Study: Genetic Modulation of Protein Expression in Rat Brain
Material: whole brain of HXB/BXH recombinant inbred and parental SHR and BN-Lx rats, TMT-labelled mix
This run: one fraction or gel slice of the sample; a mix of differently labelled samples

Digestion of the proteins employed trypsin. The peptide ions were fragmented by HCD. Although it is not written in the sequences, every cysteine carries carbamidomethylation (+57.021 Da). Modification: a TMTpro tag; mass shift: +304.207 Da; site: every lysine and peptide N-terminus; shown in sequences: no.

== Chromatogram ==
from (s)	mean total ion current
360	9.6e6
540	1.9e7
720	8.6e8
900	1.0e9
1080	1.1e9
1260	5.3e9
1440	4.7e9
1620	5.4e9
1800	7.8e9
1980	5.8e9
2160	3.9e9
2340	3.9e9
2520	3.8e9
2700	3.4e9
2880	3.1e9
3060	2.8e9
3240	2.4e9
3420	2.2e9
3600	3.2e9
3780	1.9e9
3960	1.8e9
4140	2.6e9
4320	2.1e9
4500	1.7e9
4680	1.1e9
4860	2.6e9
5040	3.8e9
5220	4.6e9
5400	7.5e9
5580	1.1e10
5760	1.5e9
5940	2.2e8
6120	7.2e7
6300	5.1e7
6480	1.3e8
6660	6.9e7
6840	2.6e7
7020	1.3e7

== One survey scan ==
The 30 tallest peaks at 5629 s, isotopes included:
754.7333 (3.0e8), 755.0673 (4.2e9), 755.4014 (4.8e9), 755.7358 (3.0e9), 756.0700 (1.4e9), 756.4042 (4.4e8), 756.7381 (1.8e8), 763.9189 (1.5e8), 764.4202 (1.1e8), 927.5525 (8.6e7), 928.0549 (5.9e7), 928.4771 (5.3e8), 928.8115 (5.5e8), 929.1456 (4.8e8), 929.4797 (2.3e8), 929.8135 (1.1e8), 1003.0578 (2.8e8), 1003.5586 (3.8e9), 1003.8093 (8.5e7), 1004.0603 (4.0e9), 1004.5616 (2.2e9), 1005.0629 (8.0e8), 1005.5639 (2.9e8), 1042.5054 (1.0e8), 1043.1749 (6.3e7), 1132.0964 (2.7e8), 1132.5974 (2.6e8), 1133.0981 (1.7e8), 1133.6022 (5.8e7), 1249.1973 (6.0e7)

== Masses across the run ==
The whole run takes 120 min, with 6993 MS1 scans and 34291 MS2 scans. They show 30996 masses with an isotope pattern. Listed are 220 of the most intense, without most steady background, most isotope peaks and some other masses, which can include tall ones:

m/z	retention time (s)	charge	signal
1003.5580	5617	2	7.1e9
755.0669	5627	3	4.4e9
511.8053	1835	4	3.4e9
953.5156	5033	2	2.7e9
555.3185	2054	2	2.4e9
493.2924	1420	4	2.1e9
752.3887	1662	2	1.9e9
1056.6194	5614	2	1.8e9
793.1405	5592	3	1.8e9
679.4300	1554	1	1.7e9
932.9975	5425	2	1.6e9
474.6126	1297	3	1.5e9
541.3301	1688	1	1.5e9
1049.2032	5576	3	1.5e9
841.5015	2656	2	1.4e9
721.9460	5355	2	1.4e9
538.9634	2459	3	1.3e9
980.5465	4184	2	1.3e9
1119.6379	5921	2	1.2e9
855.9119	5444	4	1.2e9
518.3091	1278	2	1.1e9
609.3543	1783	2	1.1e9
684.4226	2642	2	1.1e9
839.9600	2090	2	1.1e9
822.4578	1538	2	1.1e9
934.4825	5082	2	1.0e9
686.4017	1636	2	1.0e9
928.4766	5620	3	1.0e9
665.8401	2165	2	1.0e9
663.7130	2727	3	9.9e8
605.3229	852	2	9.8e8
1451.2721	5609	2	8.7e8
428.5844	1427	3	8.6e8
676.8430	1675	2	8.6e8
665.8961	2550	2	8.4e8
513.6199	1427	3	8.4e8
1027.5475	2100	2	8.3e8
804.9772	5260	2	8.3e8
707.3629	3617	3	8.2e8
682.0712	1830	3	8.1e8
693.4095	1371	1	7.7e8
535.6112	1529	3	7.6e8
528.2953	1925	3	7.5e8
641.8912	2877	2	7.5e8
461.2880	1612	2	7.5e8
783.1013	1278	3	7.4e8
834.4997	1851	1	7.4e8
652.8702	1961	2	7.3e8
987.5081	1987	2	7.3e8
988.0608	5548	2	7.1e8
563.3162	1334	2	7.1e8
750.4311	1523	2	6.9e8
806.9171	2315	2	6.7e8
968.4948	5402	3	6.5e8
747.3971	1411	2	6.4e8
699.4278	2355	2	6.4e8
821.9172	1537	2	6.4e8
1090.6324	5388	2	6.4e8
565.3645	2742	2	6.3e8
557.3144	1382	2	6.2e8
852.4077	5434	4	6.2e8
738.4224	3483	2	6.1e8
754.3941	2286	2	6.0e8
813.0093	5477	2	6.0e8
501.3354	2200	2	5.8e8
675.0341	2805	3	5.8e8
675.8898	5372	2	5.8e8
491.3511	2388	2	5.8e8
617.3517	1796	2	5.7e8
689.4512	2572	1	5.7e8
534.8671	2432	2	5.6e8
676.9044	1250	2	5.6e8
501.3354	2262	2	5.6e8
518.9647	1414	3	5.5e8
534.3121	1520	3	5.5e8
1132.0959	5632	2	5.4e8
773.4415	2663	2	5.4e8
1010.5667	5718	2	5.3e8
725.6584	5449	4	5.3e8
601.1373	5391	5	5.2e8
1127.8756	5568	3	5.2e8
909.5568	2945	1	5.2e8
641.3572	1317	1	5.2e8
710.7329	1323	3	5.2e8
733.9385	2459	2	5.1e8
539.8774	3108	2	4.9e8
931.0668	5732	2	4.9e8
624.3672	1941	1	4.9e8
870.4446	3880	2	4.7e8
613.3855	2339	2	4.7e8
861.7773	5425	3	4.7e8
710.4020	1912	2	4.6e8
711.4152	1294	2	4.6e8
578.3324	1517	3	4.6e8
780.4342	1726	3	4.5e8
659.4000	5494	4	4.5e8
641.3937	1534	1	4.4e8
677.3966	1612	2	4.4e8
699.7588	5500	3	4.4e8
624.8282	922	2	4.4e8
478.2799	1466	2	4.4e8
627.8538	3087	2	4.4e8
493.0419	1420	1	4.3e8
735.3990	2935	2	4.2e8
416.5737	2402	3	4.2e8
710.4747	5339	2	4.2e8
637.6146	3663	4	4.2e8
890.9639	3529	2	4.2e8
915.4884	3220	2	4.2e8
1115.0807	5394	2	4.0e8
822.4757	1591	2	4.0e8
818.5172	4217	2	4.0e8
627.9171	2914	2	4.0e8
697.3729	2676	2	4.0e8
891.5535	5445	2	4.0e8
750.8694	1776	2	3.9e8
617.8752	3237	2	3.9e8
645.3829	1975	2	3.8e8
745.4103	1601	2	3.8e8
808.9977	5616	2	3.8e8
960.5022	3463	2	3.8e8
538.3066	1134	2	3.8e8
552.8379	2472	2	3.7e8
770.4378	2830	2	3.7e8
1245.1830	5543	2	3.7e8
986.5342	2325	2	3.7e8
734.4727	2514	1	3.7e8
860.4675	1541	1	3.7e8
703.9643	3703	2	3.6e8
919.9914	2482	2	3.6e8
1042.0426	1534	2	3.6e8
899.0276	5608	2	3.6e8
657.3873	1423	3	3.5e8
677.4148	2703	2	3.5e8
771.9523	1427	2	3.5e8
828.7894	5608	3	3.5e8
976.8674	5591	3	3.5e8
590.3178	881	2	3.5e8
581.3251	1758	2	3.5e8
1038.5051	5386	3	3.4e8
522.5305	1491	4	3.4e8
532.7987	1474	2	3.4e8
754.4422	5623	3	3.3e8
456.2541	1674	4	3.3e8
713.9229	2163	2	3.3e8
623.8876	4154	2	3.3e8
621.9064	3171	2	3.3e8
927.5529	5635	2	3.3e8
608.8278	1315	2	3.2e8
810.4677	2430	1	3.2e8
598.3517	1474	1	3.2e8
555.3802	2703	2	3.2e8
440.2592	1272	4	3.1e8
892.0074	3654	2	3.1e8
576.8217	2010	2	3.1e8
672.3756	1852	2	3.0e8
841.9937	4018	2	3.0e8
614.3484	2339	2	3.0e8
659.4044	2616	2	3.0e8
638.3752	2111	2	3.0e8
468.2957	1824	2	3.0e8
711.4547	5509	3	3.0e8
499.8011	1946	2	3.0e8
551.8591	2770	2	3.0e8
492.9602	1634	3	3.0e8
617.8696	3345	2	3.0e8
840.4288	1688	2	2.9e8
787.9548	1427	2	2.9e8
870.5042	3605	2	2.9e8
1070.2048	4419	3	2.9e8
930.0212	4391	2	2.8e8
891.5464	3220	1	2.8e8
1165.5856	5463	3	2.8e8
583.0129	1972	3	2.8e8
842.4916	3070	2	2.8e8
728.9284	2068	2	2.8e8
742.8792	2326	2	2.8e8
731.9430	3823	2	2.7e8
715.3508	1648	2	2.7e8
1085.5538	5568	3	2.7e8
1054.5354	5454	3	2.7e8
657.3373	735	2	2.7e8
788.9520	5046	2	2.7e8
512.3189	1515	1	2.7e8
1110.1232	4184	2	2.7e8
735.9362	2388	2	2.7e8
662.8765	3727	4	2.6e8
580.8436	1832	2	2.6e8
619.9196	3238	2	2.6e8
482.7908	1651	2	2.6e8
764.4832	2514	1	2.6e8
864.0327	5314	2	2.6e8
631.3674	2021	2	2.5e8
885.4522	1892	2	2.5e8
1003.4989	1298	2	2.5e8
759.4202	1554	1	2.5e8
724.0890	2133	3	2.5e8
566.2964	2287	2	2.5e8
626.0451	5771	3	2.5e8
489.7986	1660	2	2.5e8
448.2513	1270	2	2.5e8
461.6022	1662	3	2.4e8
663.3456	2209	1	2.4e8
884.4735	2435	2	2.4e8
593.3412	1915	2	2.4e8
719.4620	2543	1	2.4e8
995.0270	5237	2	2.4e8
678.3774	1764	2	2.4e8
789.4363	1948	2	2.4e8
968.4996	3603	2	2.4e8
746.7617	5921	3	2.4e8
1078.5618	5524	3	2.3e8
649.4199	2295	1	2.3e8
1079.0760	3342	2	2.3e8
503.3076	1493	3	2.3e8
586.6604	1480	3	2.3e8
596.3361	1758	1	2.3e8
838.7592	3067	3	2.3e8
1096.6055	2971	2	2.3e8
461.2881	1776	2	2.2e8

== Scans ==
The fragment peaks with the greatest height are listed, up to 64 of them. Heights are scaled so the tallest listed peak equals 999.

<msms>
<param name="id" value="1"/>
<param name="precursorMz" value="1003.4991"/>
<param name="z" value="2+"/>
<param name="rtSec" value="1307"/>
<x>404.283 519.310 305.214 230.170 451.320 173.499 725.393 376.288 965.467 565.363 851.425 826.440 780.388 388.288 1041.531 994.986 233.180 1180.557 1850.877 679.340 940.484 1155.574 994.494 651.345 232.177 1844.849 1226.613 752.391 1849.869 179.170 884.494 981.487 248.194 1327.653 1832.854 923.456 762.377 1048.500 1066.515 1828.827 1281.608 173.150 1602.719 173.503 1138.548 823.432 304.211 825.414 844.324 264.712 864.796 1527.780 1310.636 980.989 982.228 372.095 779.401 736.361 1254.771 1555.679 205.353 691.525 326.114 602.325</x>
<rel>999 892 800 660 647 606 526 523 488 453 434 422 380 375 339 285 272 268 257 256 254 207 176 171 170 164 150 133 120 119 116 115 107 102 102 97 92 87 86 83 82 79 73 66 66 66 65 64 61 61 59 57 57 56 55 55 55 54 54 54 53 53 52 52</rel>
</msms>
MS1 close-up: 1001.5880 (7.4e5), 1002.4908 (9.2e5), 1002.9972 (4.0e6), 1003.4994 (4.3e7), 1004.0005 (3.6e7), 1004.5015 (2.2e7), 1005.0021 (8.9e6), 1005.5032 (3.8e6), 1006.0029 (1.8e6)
Best candidate: VDCTANTNTCNK
Est. probability: 0.99
Interpreted peaks: intact tag (305.21), a1 (376.29), b1 (404.28), y1 (451.32), b2 (519.31), y2 (565.36), a3 (651.35), b3 (679.34), y3 (725.39), a4 (752.39), b4-H2O (762.38), b4 (780.39), a5 (823.43), y4 (826.44), b5 (851.43), y5-NH3 (923.46), y5 (940.48), b6 (965.47), precursor-H2O²⁺ (994.49), precursor-NH3²⁺ (994.99), y6 (1041.53), b7-H2O (1048.50), b7 (1066.52), y7-NH3 (1138.55), y7 (1155.57), b8 (1180.56), y8 (1226.61), b9 (1281.61), y9-NH3 (1310.64), y9 (1327.65), b11 (1555.68), y11 (1602.72)

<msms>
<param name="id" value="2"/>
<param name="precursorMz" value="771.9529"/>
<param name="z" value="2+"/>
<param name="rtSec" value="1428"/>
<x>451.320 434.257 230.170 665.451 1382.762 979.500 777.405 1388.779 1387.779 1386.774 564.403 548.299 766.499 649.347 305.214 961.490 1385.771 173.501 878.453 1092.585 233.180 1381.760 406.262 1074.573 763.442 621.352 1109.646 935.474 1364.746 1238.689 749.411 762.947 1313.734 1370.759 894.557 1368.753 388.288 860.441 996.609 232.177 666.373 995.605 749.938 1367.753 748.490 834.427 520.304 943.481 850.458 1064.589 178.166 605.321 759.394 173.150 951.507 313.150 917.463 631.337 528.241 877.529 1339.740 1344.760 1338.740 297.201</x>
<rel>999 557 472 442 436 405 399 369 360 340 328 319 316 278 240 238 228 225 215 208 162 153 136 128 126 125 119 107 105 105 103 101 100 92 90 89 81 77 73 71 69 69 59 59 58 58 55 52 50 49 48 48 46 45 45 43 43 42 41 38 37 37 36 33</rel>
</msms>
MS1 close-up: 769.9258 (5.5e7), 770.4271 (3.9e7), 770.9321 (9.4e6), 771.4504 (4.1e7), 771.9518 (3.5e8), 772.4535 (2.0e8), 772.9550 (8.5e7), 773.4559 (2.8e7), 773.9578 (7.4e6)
Best candidate: ENTQTTIK
Est. probability: 0.99
Interpreted peaks: intact tag (305.21), a1 (406.26), b1 (434.26), y1 (451.32), a2 (520.30), b2 (548.30), y2 (564.40), a3 (621.35), b3-H2O (631.34), b3 (649.35), y3 (665.45), y4-H2O (748.49), a4 (749.41), b4-H2O (759.39), precursor-H2O²⁺ (762.95), precursor-NH3²⁺ (763.44), y4 (766.50), b4 (777.41), a5 (850.46), b5-H2O (860.44), y5-NH3 (877.53), b5 (878.45), y5 (894.56), a6 (951.51), b6-H2O (961.49), b6 (979.50), y6 (995.61), y6 M+1 (996.61), a7 (1064.59), b7-H2O (1074.57), b7 (1092.59), y7 (1109.65)

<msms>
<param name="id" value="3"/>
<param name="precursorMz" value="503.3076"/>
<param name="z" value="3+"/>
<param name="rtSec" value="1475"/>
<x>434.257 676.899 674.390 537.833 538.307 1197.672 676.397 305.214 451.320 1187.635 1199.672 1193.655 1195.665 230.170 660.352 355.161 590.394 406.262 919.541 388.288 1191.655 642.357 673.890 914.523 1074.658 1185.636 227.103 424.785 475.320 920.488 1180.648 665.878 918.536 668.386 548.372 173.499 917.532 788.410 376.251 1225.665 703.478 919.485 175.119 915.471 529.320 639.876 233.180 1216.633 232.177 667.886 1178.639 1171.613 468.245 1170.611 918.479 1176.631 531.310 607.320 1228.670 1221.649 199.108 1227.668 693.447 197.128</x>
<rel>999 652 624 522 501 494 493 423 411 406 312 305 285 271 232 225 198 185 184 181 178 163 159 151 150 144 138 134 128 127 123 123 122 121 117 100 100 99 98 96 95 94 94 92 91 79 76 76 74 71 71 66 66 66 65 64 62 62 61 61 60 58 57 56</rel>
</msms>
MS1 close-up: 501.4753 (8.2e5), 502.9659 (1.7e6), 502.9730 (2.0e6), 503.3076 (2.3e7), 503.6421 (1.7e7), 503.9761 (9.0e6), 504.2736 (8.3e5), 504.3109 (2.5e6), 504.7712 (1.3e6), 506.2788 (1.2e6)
Best candidate: EPEQLRK
Est. probability: 0.90
Interpreted peaks: intact tag (305.21), int(PEQ) (355.16), a1 (406.26), y4²⁺ (424.79), b1 (434.26), y1 (451.32), int(PEQL) (468.25), y6-NH3²⁺ (529.32), b2 (531.31), y6²⁺ (537.83), y2-NH3 (590.39), b3 (660.35), y3-NH3 (703.48), b4 (788.41), y6 (1074.66)

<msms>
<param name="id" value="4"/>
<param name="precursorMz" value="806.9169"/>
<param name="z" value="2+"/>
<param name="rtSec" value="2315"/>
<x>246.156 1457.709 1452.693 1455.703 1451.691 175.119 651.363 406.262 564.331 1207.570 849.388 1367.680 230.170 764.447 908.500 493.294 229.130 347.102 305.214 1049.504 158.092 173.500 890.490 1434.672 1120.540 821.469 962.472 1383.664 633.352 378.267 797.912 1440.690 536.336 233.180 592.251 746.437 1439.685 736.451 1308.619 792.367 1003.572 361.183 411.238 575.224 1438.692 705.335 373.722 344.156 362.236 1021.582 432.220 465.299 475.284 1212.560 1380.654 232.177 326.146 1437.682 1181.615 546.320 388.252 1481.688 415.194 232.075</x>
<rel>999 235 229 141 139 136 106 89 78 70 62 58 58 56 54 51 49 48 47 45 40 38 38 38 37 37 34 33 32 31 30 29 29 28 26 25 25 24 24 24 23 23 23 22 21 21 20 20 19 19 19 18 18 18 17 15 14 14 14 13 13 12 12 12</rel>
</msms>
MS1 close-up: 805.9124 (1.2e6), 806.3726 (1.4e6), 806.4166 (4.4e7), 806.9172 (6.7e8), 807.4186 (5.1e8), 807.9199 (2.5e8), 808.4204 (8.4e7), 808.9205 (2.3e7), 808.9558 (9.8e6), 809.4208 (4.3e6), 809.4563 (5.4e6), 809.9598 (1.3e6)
Best candidate: TSASIGSLCADAR
Est. probability: 0.99
Interpreted peaks: y1-NH3 (158.09), y1 (175.12), y2-NH3 (229.13), int(CA) (232.08), y2 (246.16), intact tag (305.21), y3-NH3 (344.16), int(CAD) (347.10), y3 (361.18), a1 (378.27), b1 (406.26), y4-NH3 (415.19), y4 (432.22), a2 (465.30), b2-H2O (475.28), b2 (493.29), a3 (536.34), b3-H2O (546.32), b3 (564.33), y5-NH3 (575.22), y5 (592.25), b4-H2O (633.35), b4 (651.36), y6 (705.34), a5 (736.45), b5-H2O (746.44), b5 (764.45), y7 (792.37), precursor-H2O²⁺ (797.91), b6 (821.47), y8 (849.39), b7-H2O (890.49), b7 (908.50), y9 (962.47), b8-H2O (1003.57), b8 (1021.58), y10 (1049.50), y11 (1120.54), b9 (1181.62), y12 (1207.57), b11 (1367.68)

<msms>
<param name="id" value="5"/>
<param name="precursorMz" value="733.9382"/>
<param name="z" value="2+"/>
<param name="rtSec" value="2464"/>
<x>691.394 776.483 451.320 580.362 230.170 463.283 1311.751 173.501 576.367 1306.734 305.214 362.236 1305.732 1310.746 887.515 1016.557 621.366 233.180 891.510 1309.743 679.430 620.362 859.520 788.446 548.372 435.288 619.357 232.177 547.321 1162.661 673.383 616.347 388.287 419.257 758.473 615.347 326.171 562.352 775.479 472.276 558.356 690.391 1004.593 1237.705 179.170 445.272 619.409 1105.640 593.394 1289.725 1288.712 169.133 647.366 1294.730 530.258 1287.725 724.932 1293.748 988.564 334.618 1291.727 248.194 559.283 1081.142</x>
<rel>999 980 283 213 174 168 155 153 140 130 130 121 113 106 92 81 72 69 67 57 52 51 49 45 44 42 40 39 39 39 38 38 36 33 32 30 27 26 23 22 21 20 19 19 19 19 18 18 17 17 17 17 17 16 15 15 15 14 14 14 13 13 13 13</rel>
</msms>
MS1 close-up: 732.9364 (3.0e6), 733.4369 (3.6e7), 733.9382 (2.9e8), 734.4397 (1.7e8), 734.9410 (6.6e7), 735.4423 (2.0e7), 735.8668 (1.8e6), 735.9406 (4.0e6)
Best candidate: GTLDPVEK
Est. probability: 0.99
Interpreted peaks: intact tag (305.21), int(LDP) (326.17), b1 (362.24), a2 (435.29), b2-H2O (445.27), y1 (451.32), b2 (463.28), a3 (548.37), b3-H2O (558.36), y2-H2O (562.35), b3 (576.37), y2 (580.36), b4-H2O (673.38), y3 (679.43), b4 (691.39), precursor-H2O²⁺ (724.93), y4-H2O (758.47), y4 (776.48), b5 (788.45), a6 (859.52), b6 (887.52), y5 (891.51), a7 (988.56), y6 (1004.59), b7 (1016.56), y7 (1105.64)

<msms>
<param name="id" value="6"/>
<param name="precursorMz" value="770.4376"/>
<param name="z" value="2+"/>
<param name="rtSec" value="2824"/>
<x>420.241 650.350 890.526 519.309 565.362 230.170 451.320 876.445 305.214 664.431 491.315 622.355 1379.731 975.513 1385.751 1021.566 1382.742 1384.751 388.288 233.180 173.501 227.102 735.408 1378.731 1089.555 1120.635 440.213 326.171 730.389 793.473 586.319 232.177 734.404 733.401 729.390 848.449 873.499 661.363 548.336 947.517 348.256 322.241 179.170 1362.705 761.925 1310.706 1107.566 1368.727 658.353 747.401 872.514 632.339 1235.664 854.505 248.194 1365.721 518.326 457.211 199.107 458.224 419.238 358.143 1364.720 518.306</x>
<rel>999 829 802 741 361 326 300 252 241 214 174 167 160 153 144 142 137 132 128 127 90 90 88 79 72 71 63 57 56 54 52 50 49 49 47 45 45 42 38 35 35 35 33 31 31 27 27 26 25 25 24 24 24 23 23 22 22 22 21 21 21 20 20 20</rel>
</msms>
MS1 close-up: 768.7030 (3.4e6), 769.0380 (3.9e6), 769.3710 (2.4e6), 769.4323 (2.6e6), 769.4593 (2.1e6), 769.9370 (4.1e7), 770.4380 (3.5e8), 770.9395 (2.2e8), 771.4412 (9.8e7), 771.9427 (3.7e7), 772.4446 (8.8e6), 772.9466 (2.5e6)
Best candidate: DVMPEVNK
Est. probability: 0.99
Interpreted peaks: int(PE-CO) (199.11), int(PE) (227.10), intact tag (305.21), int(PEV) (326.17), int(MPE) (358.14), b1 (420.24), int(PEVN) (440.21), y1 (451.32), int(VMPE) (457.21), a2 (491.32), b2 (519.31), y2-NH3 (548.34), y2 (565.36), a3 (622.36), b3-H2O (632.34), b3 (650.35), y3 (664.43), b4-H2O (729.39), b4 (747.40), precursor-NH3²⁺ (761.93), y4 (793.47), a5 (848.45), y5-H2O (872.51), y5-NH3 (873.50), b5 (876.45), y5 (890.53), a6 (947.52), b6 (975.51), y6 (1021.57), b7 (1089.56), y7 (1120.64)

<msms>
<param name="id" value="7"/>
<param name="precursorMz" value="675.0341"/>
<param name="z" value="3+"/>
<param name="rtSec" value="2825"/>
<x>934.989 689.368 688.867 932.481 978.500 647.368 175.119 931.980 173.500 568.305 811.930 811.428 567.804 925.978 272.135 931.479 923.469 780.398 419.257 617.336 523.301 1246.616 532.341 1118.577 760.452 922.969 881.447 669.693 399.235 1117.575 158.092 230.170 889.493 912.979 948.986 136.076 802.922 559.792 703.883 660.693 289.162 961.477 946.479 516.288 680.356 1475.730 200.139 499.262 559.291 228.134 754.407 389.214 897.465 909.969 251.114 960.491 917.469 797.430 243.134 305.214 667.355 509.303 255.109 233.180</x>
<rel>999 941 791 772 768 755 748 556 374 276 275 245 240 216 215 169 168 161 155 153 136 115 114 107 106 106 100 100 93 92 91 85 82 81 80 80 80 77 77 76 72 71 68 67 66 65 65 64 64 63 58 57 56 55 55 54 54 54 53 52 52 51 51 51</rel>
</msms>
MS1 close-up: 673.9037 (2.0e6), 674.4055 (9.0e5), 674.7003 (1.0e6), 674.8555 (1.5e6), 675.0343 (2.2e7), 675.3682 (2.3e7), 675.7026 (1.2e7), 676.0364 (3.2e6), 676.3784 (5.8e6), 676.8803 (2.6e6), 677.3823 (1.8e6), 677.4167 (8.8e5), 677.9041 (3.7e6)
Best candidate: NLDIERPTYTNLNR
Est. probability: 0.99
Interpreted peaks: imm. Y (136.08), y1-NH3 (158.09), y1 (175.12), int(NL-CO) (200.14), int(NL) (228.13), int(IE) (243.13), y2-NH3 (272.14), y2 (289.16), intact tag (305.21), int(IER) (399.24), b1 (419.26), y4-NH3 (499.26), y4 (516.29), b6²⁺ (523.30), b2 (532.34), y9-NH3²⁺ (559.29), y9-NH3²⁺ M+1 (559.79), y9²⁺ (567.80), y9²⁺ M+1 (568.31), y5 (617.34), b3 (647.37), y11-NH3²⁺ (680.36), y11²⁺ (688.87), y11²⁺ M+1 (689.37), b9²⁺ (703.88), b10²⁺ (754.41), b4 (760.45), y6 (780.40), y13²⁺ (802.92), b11²⁺ (811.43), b11²⁺ M+1 (811.93), y7 (881.45), b5 (889.49), y8-H2O (960.49), y8-NH3 (961.48), y8 (978.50), y9-NH3 (1117.58), y9-NH3 M+1 (1118.58), y10-NH3 (1246.62)

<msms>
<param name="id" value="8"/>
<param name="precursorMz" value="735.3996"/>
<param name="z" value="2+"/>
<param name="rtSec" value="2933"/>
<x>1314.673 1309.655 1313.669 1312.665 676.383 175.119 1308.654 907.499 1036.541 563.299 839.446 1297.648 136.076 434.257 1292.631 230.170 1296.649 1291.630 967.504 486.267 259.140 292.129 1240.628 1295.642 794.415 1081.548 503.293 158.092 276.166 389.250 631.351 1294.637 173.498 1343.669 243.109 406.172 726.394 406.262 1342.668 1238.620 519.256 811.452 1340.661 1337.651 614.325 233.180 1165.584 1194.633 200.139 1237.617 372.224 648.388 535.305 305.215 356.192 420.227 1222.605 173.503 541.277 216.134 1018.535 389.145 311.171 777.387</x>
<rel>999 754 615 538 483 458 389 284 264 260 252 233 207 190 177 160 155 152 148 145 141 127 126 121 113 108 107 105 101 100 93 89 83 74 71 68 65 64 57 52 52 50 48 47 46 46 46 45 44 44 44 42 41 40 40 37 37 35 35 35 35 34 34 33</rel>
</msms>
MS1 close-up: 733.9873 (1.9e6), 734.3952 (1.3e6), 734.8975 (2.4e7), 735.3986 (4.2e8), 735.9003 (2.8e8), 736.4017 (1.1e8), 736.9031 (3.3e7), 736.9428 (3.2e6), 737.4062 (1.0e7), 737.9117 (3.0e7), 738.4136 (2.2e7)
Best candidate: EELYQNLTR
Est. probability: 0.99
Interpreted peaks: imm. Y (136.08), y1-NH3 (158.09), y1 (175.12), int(QN) (243.11), y2-NH3 (259.14), y2 (276.17), int(YQ) (292.13), intact tag (305.22), int(QNL) (356.19), y3-NH3 (372.22), y3 (389.25), int(YQN) (406.17), a1 (406.26), b1 (434.26), y4-NH3 (486.27), y4 (503.29), int(LYQN) (519.26), a2 (535.31), b2 (563.30), y5-NH3 (614.33), y5 (631.35), a3 (648.39), b3 (676.38), precursor-H2O²⁺ (726.39), y6-NH3 (777.39), y6 (794.42), a4 (811.45), b4 (839.45), y7 (907.50), b5 (967.50), y8-H2O (1018.54), y8 (1036.54), b6 (1081.55), b7 (1194.63)

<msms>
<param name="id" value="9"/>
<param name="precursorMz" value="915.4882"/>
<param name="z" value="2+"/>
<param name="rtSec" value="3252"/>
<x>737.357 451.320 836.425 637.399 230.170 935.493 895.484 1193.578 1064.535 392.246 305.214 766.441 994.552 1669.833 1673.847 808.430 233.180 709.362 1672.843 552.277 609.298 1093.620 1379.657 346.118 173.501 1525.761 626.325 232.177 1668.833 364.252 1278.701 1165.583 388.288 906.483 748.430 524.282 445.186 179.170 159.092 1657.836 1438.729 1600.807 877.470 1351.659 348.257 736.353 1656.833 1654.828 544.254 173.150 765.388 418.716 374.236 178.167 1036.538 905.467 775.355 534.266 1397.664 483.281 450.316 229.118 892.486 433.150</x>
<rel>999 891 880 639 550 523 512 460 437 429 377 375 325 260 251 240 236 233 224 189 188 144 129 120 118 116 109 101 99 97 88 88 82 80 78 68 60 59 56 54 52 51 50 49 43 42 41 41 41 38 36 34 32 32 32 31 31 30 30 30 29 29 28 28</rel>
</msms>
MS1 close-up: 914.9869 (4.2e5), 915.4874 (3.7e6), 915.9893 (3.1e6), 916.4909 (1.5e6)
Best candidate: SCGQVVEEWK
Est. probability: 0.99
Interpreted peaks: imm. W (159.09), int(VE) (229.12), intact tag (305.21), int(CGQ) (346.12), a1 (364.25), b1 (392.25), int(CGQV) (445.19), y1 (451.32), a2 (524.28), b2-H2O (534.27), b2 (552.28), b3 (609.30), y2 (637.40), a4 (709.36), b4 (737.36), y3-H2O (748.43), y3 (766.44), a5 (808.43), b5 (836.43), y4-H2O (877.47), y4 (895.48), precursor-H2O²⁺ (906.48), b6 (935.49), y5 (994.55), a7 (1036.54), b7 (1064.54), y6 (1093.62), a8 (1165.58), b8 (1193.58), y8 (1278.70), a9 (1351.66), b9 (1379.66), y9 (1438.73)

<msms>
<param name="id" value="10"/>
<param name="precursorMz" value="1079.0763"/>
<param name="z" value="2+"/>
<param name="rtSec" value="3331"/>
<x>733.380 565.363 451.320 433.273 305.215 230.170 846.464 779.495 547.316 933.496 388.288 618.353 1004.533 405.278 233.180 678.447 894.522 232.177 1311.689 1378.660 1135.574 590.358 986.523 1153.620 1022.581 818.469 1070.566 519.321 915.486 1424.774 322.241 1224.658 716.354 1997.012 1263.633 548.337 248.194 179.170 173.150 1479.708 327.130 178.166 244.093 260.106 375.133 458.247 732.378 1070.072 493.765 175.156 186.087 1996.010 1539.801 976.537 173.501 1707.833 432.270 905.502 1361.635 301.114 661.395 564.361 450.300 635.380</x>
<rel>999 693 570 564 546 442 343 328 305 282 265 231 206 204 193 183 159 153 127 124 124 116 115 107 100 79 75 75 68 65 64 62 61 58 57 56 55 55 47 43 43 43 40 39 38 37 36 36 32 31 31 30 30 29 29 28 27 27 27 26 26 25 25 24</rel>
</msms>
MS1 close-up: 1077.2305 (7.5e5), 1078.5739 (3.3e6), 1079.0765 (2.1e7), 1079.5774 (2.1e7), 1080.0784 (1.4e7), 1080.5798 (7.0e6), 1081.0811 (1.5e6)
Best candidate: QNADISAMQDTINK
Est. probability: 0.99
Interpreted peaks: int(NA) (186.09), int(QD) (244.09), int(MQ) (260.11), int(NAD) (301.11), intact tag (305.22), int(MQD) (375.13), a1 (405.28), b1 (433.27), y1 (451.32), a2 (519.32), b2 (547.32), y2-NH3 (548.34), y2 (565.36), a3 (590.36), b3 (618.35), y3 (678.45), b4-NH3 (716.35), b4 (733.38), y4 (779.50), a5 (818.47), b5 (846.46), y5 (894.52), a6 (905.50), b6-H2O (915.49), b6 (933.50), a7 (976.54), b7-H2O (986.52), b7 (1004.53), y6 (1022.58), precursor-H2O²⁺ (1070.07), precursor-NH3²⁺ (1070.57), b8 (1135.57), y7 (1153.62), y8 (1224.66), b9 (1263.63), y9 (1311.69), b10-NH3 (1361.64), b10 (1378.66), y10 (1424.77), b11 (1479.71), y11 (1539.80)

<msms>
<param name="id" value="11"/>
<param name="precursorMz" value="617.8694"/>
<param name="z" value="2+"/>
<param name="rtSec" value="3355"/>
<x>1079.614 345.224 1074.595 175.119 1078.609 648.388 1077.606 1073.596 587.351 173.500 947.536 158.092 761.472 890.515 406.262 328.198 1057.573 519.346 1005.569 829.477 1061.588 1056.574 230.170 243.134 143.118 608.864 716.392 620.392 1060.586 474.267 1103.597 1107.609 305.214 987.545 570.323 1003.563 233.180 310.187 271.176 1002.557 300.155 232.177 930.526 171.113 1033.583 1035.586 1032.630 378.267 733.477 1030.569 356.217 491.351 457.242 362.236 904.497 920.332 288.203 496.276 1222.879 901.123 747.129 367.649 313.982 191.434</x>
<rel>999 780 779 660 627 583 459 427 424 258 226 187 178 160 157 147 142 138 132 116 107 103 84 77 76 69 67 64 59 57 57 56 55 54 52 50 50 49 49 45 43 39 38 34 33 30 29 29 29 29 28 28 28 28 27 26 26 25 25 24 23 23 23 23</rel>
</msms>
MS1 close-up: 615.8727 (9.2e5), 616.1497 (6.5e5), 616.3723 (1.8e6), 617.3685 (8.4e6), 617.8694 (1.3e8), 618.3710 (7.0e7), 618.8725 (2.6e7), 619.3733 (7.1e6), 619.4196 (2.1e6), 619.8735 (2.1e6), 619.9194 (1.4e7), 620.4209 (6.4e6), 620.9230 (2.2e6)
Best candidate: TIEIEGLR
Est. probability: 0.99
Interpreted peaks: int(GL-CO) (143.12), y1-NH3 (158.09), int(GL) (171.11), y1 (175.12), int(IE) (243.13), y2-NH3 (271.18), y2 (288.20), int(IEG) (300.16), intact tag (305.21), y3-NH3 (328.20), y3 (345.22), int(IEI) (356.22), a1 (378.27), b1 (406.26), y4-NH3 (457.24), y4 (474.27), a2 (491.35), b2 (519.35), y5-NH3 (570.32), y5 (587.35), precursor-H2O²⁺ (608.86), a3 (620.39), b3 (648.39), y6 (716.39), a4 (733.48), b4 (761.47), y7 (829.48), b5 (890.52), b6 (947.54)

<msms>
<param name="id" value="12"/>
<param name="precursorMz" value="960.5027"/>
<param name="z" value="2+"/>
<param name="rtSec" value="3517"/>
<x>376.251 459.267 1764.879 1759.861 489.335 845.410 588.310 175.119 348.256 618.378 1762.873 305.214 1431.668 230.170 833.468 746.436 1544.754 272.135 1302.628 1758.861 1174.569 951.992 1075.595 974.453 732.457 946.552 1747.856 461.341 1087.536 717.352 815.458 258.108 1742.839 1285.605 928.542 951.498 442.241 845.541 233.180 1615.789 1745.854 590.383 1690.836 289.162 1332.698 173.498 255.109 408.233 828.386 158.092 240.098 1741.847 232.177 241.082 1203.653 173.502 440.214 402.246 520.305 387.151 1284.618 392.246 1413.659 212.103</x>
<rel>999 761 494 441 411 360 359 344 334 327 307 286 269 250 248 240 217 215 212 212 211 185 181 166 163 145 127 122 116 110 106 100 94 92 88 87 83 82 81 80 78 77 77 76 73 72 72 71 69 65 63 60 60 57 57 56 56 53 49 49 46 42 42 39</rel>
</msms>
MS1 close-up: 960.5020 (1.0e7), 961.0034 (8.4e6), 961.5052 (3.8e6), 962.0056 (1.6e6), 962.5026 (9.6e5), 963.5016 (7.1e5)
Best candidate: AIEQSIEQEEGLNR
Est. probability: 0.99
Interpreted peaks: y1-NH3 (158.09), y1 (175.12), int(EQ-H2O) (240.10), int(EQ) (258.11), y2-NH3 (272.14), y2 (289.16), intact tag (305.21), a1 (348.26), b1 (376.25), int(EQE) (387.15), y3 (402.25), y4-NH3 (442.24), y4 (459.27), a2 (461.34), b2 (489.34), y5 (588.31), a3 (590.38), b3 (618.38), y6 (717.35), b4 (746.44), b5-H2O (815.46), y7-NH3 (828.39), b5 (833.47), y7 (845.41), b6-H2O (928.54), b6 (946.55), precursor-H2O²⁺ (951.50), precursor-NH3²⁺ (951.99), y8 (974.45), b7 (1075.60), y9 (1087.54), y10 (1174.57), b8 (1203.65), y11-H2O (1284.62), y11-NH3 (1285.61), y11 (1302.63), b9 (1332.70), y12-H2O (1413.66), y12 (1431.67), y13 (1544.75)

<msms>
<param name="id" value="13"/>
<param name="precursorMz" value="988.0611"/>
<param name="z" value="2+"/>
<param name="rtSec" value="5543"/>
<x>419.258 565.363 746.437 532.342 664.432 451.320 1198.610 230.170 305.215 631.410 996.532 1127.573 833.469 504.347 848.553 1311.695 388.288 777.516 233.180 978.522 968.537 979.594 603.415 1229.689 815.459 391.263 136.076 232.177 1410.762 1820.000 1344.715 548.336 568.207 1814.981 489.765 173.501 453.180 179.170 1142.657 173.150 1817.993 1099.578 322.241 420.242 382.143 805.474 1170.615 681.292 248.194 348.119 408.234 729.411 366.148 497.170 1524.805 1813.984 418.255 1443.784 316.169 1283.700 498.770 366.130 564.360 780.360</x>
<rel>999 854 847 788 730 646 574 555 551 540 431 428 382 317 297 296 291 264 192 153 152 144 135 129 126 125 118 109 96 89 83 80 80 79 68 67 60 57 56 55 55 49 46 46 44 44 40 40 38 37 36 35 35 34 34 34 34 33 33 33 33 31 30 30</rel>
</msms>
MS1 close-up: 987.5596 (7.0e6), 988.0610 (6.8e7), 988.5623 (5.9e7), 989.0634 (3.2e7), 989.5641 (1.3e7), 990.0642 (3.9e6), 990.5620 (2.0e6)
Best candidate: NLVDSYMAIVNK
Est. probability: 0.99
Interpreted peaks: imm. Y (136.08), intact tag (305.22), int(MAI) (316.17), int(DSY-H2O) (348.12), int(DSY) (366.13), int(YMA) (366.15), int(SYM) (382.14), a1 (391.26), b1 (419.26), y1 (451.32), int(SYMA) (453.18), int(DSYM) (497.17), a2 (504.35), b2 (532.34), y2-NH3 (548.34), y2 (565.36), a3 (603.42), b3 (631.41), y3 (664.43), b4-NH3 (729.41), b4 (746.44), y4 (777.52), a5 (805.47), b5-H2O (815.46), b5 (833.47), y5 (848.55), a6 (968.54), b6-H2O (978.52), y6 (979.59), b6 (996.53), a7 (1099.58), b7 (1127.57), y7 (1142.66), a8 (1170.62), b8 (1198.61), y8 (1229.69), a9 (1283.70), b9 (1311.70), y9 (1344.72), b10 (1410.76), y10 (1443.78), b11 (1524.81)

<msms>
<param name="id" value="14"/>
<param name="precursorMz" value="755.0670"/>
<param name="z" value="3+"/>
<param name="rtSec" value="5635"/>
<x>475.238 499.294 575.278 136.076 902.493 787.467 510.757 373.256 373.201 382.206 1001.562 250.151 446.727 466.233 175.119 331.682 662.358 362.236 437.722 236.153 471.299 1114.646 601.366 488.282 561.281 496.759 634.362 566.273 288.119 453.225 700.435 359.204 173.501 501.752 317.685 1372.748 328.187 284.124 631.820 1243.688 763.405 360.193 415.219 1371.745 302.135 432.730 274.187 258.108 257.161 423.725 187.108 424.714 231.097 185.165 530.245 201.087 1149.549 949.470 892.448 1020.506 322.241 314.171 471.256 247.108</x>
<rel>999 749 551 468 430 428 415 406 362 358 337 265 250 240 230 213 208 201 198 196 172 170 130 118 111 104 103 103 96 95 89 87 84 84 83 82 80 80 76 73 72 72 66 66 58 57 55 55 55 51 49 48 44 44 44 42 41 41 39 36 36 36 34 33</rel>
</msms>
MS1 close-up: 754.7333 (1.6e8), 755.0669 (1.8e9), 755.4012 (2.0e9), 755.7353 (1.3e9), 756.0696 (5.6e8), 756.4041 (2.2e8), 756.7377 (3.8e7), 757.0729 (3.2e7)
Best candidate: GHYTEGAELVDSVLDVVR
Est. probability: 0.99
Interpreted peaks: imm. Y (136.08), y1 (175.12), int(SV) (187.11), int(AE) (201.09), int(TE) (231.10), b2²⁺ (250.15), y2-NH3 (257.16), int(EGA) (258.11), y2 (274.19), int(VDS-H2O) (284.12), int(TEG) (288.12), int(VDS) (302.14), int(AEL) (314.17), int(LVD) (328.19), b3²⁺ (331.68), b1 (362.24), b4-H2O²⁺ (373.20), y3 (373.26), b4²⁺ (382.21), int(LVDS) (415.22), b5-H2O²⁺ (437.72), b5²⁺ (446.73), b6-H2O²⁺ (466.23), y4-NH3 (471.26), a2 (471.30), b6²⁺ (475.24), y4 (488.28), b2 (499.29), b7-H2O²⁺ (501.75), b7²⁺ (510.76), b8-H2O²⁺ (566.27), b8²⁺ (575.28), y5 (601.37), b9²⁺ (631.82), a3 (634.36), b3 (662.36), y6 (700.44), b4 (763.41), y7 (787.47), b5 (892.45), y8 (902.49), b6 (949.47), y9 (1001.56), b7 (1020.51), y10 (1114.65), b8 (1149.55), y11 (1243.69), y13 (1371.75), y13 M+1 (1372.75)

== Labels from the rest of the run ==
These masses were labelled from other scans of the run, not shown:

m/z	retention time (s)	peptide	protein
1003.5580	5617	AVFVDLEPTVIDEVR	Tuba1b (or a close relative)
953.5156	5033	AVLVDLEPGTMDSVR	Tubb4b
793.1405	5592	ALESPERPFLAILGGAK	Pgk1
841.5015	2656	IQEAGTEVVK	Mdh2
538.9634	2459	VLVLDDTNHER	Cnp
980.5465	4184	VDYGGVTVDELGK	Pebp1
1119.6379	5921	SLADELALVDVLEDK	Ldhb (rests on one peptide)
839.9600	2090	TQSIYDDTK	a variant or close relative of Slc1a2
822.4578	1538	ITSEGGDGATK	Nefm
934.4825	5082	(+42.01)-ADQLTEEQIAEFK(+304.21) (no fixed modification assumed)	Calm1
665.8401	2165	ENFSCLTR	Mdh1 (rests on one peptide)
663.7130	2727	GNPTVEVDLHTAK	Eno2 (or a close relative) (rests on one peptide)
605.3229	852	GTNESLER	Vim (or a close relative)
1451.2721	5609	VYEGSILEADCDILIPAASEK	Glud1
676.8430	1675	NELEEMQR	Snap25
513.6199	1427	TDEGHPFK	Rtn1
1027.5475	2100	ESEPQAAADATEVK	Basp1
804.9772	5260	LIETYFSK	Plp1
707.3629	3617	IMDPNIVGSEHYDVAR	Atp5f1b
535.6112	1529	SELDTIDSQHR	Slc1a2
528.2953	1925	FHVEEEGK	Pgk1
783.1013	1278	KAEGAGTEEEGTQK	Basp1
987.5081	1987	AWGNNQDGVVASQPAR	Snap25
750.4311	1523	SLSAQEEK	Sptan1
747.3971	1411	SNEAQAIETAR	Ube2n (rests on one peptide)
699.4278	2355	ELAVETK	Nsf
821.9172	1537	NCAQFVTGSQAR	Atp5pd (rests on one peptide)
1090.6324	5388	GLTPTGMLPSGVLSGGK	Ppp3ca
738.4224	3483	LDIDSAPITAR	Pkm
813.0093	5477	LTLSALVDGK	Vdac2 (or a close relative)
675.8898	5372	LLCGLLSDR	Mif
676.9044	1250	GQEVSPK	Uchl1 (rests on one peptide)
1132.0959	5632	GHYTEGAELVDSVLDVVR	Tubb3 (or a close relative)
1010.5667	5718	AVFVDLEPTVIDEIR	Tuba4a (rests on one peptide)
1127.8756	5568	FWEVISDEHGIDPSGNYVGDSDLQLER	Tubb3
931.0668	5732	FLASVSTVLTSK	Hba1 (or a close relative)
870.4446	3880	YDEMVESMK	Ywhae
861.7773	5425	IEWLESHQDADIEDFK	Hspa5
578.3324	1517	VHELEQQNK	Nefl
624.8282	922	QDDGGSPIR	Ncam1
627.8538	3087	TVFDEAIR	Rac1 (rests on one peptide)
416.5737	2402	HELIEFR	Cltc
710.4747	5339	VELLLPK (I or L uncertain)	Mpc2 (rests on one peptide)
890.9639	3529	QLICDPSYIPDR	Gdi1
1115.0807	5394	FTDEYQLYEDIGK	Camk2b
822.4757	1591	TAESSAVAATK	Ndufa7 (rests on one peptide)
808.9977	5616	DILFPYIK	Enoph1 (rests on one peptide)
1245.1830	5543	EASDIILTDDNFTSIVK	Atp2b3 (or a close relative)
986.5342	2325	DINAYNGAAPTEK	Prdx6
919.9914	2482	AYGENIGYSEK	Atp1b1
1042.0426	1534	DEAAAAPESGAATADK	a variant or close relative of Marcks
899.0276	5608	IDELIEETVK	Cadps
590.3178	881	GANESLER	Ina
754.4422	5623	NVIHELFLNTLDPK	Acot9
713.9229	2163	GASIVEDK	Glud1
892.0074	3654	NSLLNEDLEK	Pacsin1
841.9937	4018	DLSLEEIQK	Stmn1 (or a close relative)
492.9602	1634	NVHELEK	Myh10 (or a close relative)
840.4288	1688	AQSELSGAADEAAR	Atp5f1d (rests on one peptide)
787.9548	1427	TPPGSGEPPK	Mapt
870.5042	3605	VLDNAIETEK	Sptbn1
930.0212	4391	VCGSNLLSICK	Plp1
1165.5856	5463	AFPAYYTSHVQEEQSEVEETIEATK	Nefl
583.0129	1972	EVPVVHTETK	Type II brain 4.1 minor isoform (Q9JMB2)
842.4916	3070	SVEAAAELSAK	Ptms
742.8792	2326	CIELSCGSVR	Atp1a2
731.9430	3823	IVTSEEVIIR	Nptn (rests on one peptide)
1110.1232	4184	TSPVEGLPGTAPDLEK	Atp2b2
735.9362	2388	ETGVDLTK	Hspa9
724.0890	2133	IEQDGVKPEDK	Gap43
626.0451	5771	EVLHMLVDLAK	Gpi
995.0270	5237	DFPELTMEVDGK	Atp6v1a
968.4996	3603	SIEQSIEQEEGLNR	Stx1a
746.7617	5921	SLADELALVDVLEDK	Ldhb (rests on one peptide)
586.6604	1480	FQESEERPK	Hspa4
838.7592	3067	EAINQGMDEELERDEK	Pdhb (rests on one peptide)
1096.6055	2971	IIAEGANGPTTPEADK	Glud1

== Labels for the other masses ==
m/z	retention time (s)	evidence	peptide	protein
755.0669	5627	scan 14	GHYTEGAELVDSVLDVVR	Tubb3 (or a close relative)
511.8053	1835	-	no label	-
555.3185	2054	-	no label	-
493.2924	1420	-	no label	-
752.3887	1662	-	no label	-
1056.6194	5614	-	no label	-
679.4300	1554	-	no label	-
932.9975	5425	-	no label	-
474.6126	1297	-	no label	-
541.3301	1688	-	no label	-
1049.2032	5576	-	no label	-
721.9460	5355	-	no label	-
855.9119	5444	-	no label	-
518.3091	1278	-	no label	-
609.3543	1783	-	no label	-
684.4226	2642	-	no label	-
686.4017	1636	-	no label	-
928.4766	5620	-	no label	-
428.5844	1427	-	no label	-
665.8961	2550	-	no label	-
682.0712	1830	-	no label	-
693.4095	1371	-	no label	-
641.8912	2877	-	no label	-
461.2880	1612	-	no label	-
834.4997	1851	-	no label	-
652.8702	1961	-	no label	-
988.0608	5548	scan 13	NLVDSYMAIVNK	Dnm1
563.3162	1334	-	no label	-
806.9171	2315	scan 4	TSASIGSLCADAR	Plp1
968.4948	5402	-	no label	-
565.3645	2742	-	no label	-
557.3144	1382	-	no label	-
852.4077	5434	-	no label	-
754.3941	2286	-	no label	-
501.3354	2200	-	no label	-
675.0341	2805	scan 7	NLDIERPTYTNLNR	Tuba1b (or a close relative)
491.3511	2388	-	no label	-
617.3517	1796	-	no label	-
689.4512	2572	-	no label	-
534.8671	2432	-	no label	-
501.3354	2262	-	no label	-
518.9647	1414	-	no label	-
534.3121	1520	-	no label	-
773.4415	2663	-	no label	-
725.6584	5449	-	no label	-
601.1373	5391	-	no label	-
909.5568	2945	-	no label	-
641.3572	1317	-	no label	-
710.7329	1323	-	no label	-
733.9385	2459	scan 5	GTLDPVEK	Hspa8
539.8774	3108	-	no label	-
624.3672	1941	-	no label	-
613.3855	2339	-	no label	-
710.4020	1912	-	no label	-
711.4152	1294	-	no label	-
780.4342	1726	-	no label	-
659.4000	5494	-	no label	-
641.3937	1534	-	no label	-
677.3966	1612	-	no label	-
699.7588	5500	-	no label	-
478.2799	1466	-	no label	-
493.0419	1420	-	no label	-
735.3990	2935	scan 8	EELYQNLTR	Sptan1
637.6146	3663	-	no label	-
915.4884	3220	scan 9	SCGQVVEEWK	Atp1b2
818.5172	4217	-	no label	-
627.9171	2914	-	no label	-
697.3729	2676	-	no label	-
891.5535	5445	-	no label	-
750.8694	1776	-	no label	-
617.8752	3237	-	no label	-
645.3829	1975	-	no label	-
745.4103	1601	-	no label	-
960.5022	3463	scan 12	AIEQSIEQEEGLNR	Stx1b
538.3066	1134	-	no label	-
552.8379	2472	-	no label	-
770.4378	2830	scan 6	DVMPEVNK	Gpi
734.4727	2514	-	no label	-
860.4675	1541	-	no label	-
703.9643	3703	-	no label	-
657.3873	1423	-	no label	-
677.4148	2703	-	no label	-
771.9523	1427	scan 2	ENTQTTIK	Hnrnpk
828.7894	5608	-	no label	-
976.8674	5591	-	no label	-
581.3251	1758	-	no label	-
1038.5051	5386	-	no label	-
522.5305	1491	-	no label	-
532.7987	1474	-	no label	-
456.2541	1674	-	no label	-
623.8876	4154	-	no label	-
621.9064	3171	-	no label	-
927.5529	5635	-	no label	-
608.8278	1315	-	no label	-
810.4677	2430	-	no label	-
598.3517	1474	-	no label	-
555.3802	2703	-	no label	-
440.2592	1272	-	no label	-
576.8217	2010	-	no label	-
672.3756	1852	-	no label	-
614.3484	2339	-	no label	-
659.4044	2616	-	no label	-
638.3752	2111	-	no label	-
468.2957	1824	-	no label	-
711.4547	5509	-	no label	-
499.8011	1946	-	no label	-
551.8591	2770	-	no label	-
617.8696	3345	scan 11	TIEIEGLR	Ina
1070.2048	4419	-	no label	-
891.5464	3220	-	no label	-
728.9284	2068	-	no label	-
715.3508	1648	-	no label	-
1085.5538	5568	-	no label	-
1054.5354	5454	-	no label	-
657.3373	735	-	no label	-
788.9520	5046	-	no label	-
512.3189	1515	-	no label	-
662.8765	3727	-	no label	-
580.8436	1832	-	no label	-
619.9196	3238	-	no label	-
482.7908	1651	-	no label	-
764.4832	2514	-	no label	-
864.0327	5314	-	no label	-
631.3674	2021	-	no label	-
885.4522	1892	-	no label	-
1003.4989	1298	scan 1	VDCTANTNTCNK	Pdia3
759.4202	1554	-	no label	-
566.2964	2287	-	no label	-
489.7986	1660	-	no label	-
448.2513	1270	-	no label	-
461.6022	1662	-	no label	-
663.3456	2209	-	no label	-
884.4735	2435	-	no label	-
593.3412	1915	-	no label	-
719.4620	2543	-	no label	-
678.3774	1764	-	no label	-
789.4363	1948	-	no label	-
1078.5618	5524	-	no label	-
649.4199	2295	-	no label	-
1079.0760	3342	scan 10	QNADISAMQDTINK	Nefl
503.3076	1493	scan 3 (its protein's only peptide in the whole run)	EPEQLRK	Hnrnpa1 (or a close relative) (rests on one peptide)
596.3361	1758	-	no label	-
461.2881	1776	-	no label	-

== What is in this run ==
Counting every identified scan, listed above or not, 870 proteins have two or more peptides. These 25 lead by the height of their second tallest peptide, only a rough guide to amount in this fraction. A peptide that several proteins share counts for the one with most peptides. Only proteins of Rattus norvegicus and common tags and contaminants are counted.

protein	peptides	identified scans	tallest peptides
Excitatory amino acid transporter 2 (Slc1a2, P31596)	7	25	1.1e9 7.6e8 9.3e7
Phosphoglycerate kinase 1 (Pgk1, P16617)	4	17	1.8e9 7.5e8 4.1e7
Brain acid soluble protein 1 (Basp1, Q05175)	4	17	8.3e8 7.4e8 5.3e7
Synaptosomal-associated protein 25 (Snap25, P60881)	4	29	8.6e8 7.3e8 1.7e7
Myelin proteolipid protein (Plp1, P60203)	3	24	8.3e8 6.7e8 2.8e8
Tubulin alpha-1B chain (Tuba1b, Q6P9V9) (or a close relative)	10	57	7.1e9 5.8e8 2.2e8
Tubulin beta-3 chain (Tubb3, Q4QRB4)	8	120	4.4e9 5.2e8 2.2e8
Spectrin alpha chain, non-erythrocytic 1 (Sptan1, P16086)	15	38	6.9e8 4.2e8 1.1e8
Glutamate dehydrogenase 1, mitochondrial (Glud1, P10860)	7	30	8.7e8 3.3e8 2.3e8
Alpha-internexin (Ina, P23565)	7	23	3.5e8 3.0e8 1.3e8
Neurofilament light polypeptide (Nefl, P19527)	5	23	4.6e8 2.8e8 2.3e8
Glucose-6-phosphate isomerase (Gpi, Q6P6V0)	4	33	3.7e8 2.5e8 8.0e6
Clathrin heavy chain 1 (Cltc, P11442)	8	45	4.2e8 2.3e8 1.8e8
Stress-70 protein, mitochondrial (Hspa9, P48721)	5	21	2.7e8 2.0e8 2.8e7
Glutathione S-transferase Mu 7 (Gstm7, P08009)	3	16	2.1e8 2.0e8 1.1e7
Reticulon-1 (Rtn1, Q64548)	3	9	8.4e8 2.0e8 0
Pyruvate kinase PKM (Pkm, P11980)	5	21	6.1e8 1.9e8 3.3e7
Spectrin beta chain (Sptbn1, A6JQC5)	13	39	2.9e8 1.7e8 1.6e8
Tubulin beta-4B chain (Tubb4b, Q6P9T8)	4	71	2.7e9 1.6e8 8.2e7
Plasma membrane calcium-transporting ATPase 2 (Atp2b2, P11506)	6	20	2.7e8 1.6e8 1.6e7
Peroxiredoxin-6 (Prdx6, O35244)	4	26	3.7e8 1.5e8 2.3e7
14-3-3 protein epsilon (Ywhae, P62260)	8	60	4.7e8 1.4e8 5.8e7
ATP synthase F(1) complex catalytic subunit beta, mitochondrial (Atp5f1b, P10719)	6	49	8.2e8 1.4e8 1.5e7
Ubiquitin-ribosomal protein eL40 fusion protein (Uba52, P62986) (or a close relative)	4	36	2.1e8 1.4e8 5.2e6
Myosin-10 (Myh10, Q9JLT0)	14	29	3.0e8 1.4e8 1.1e8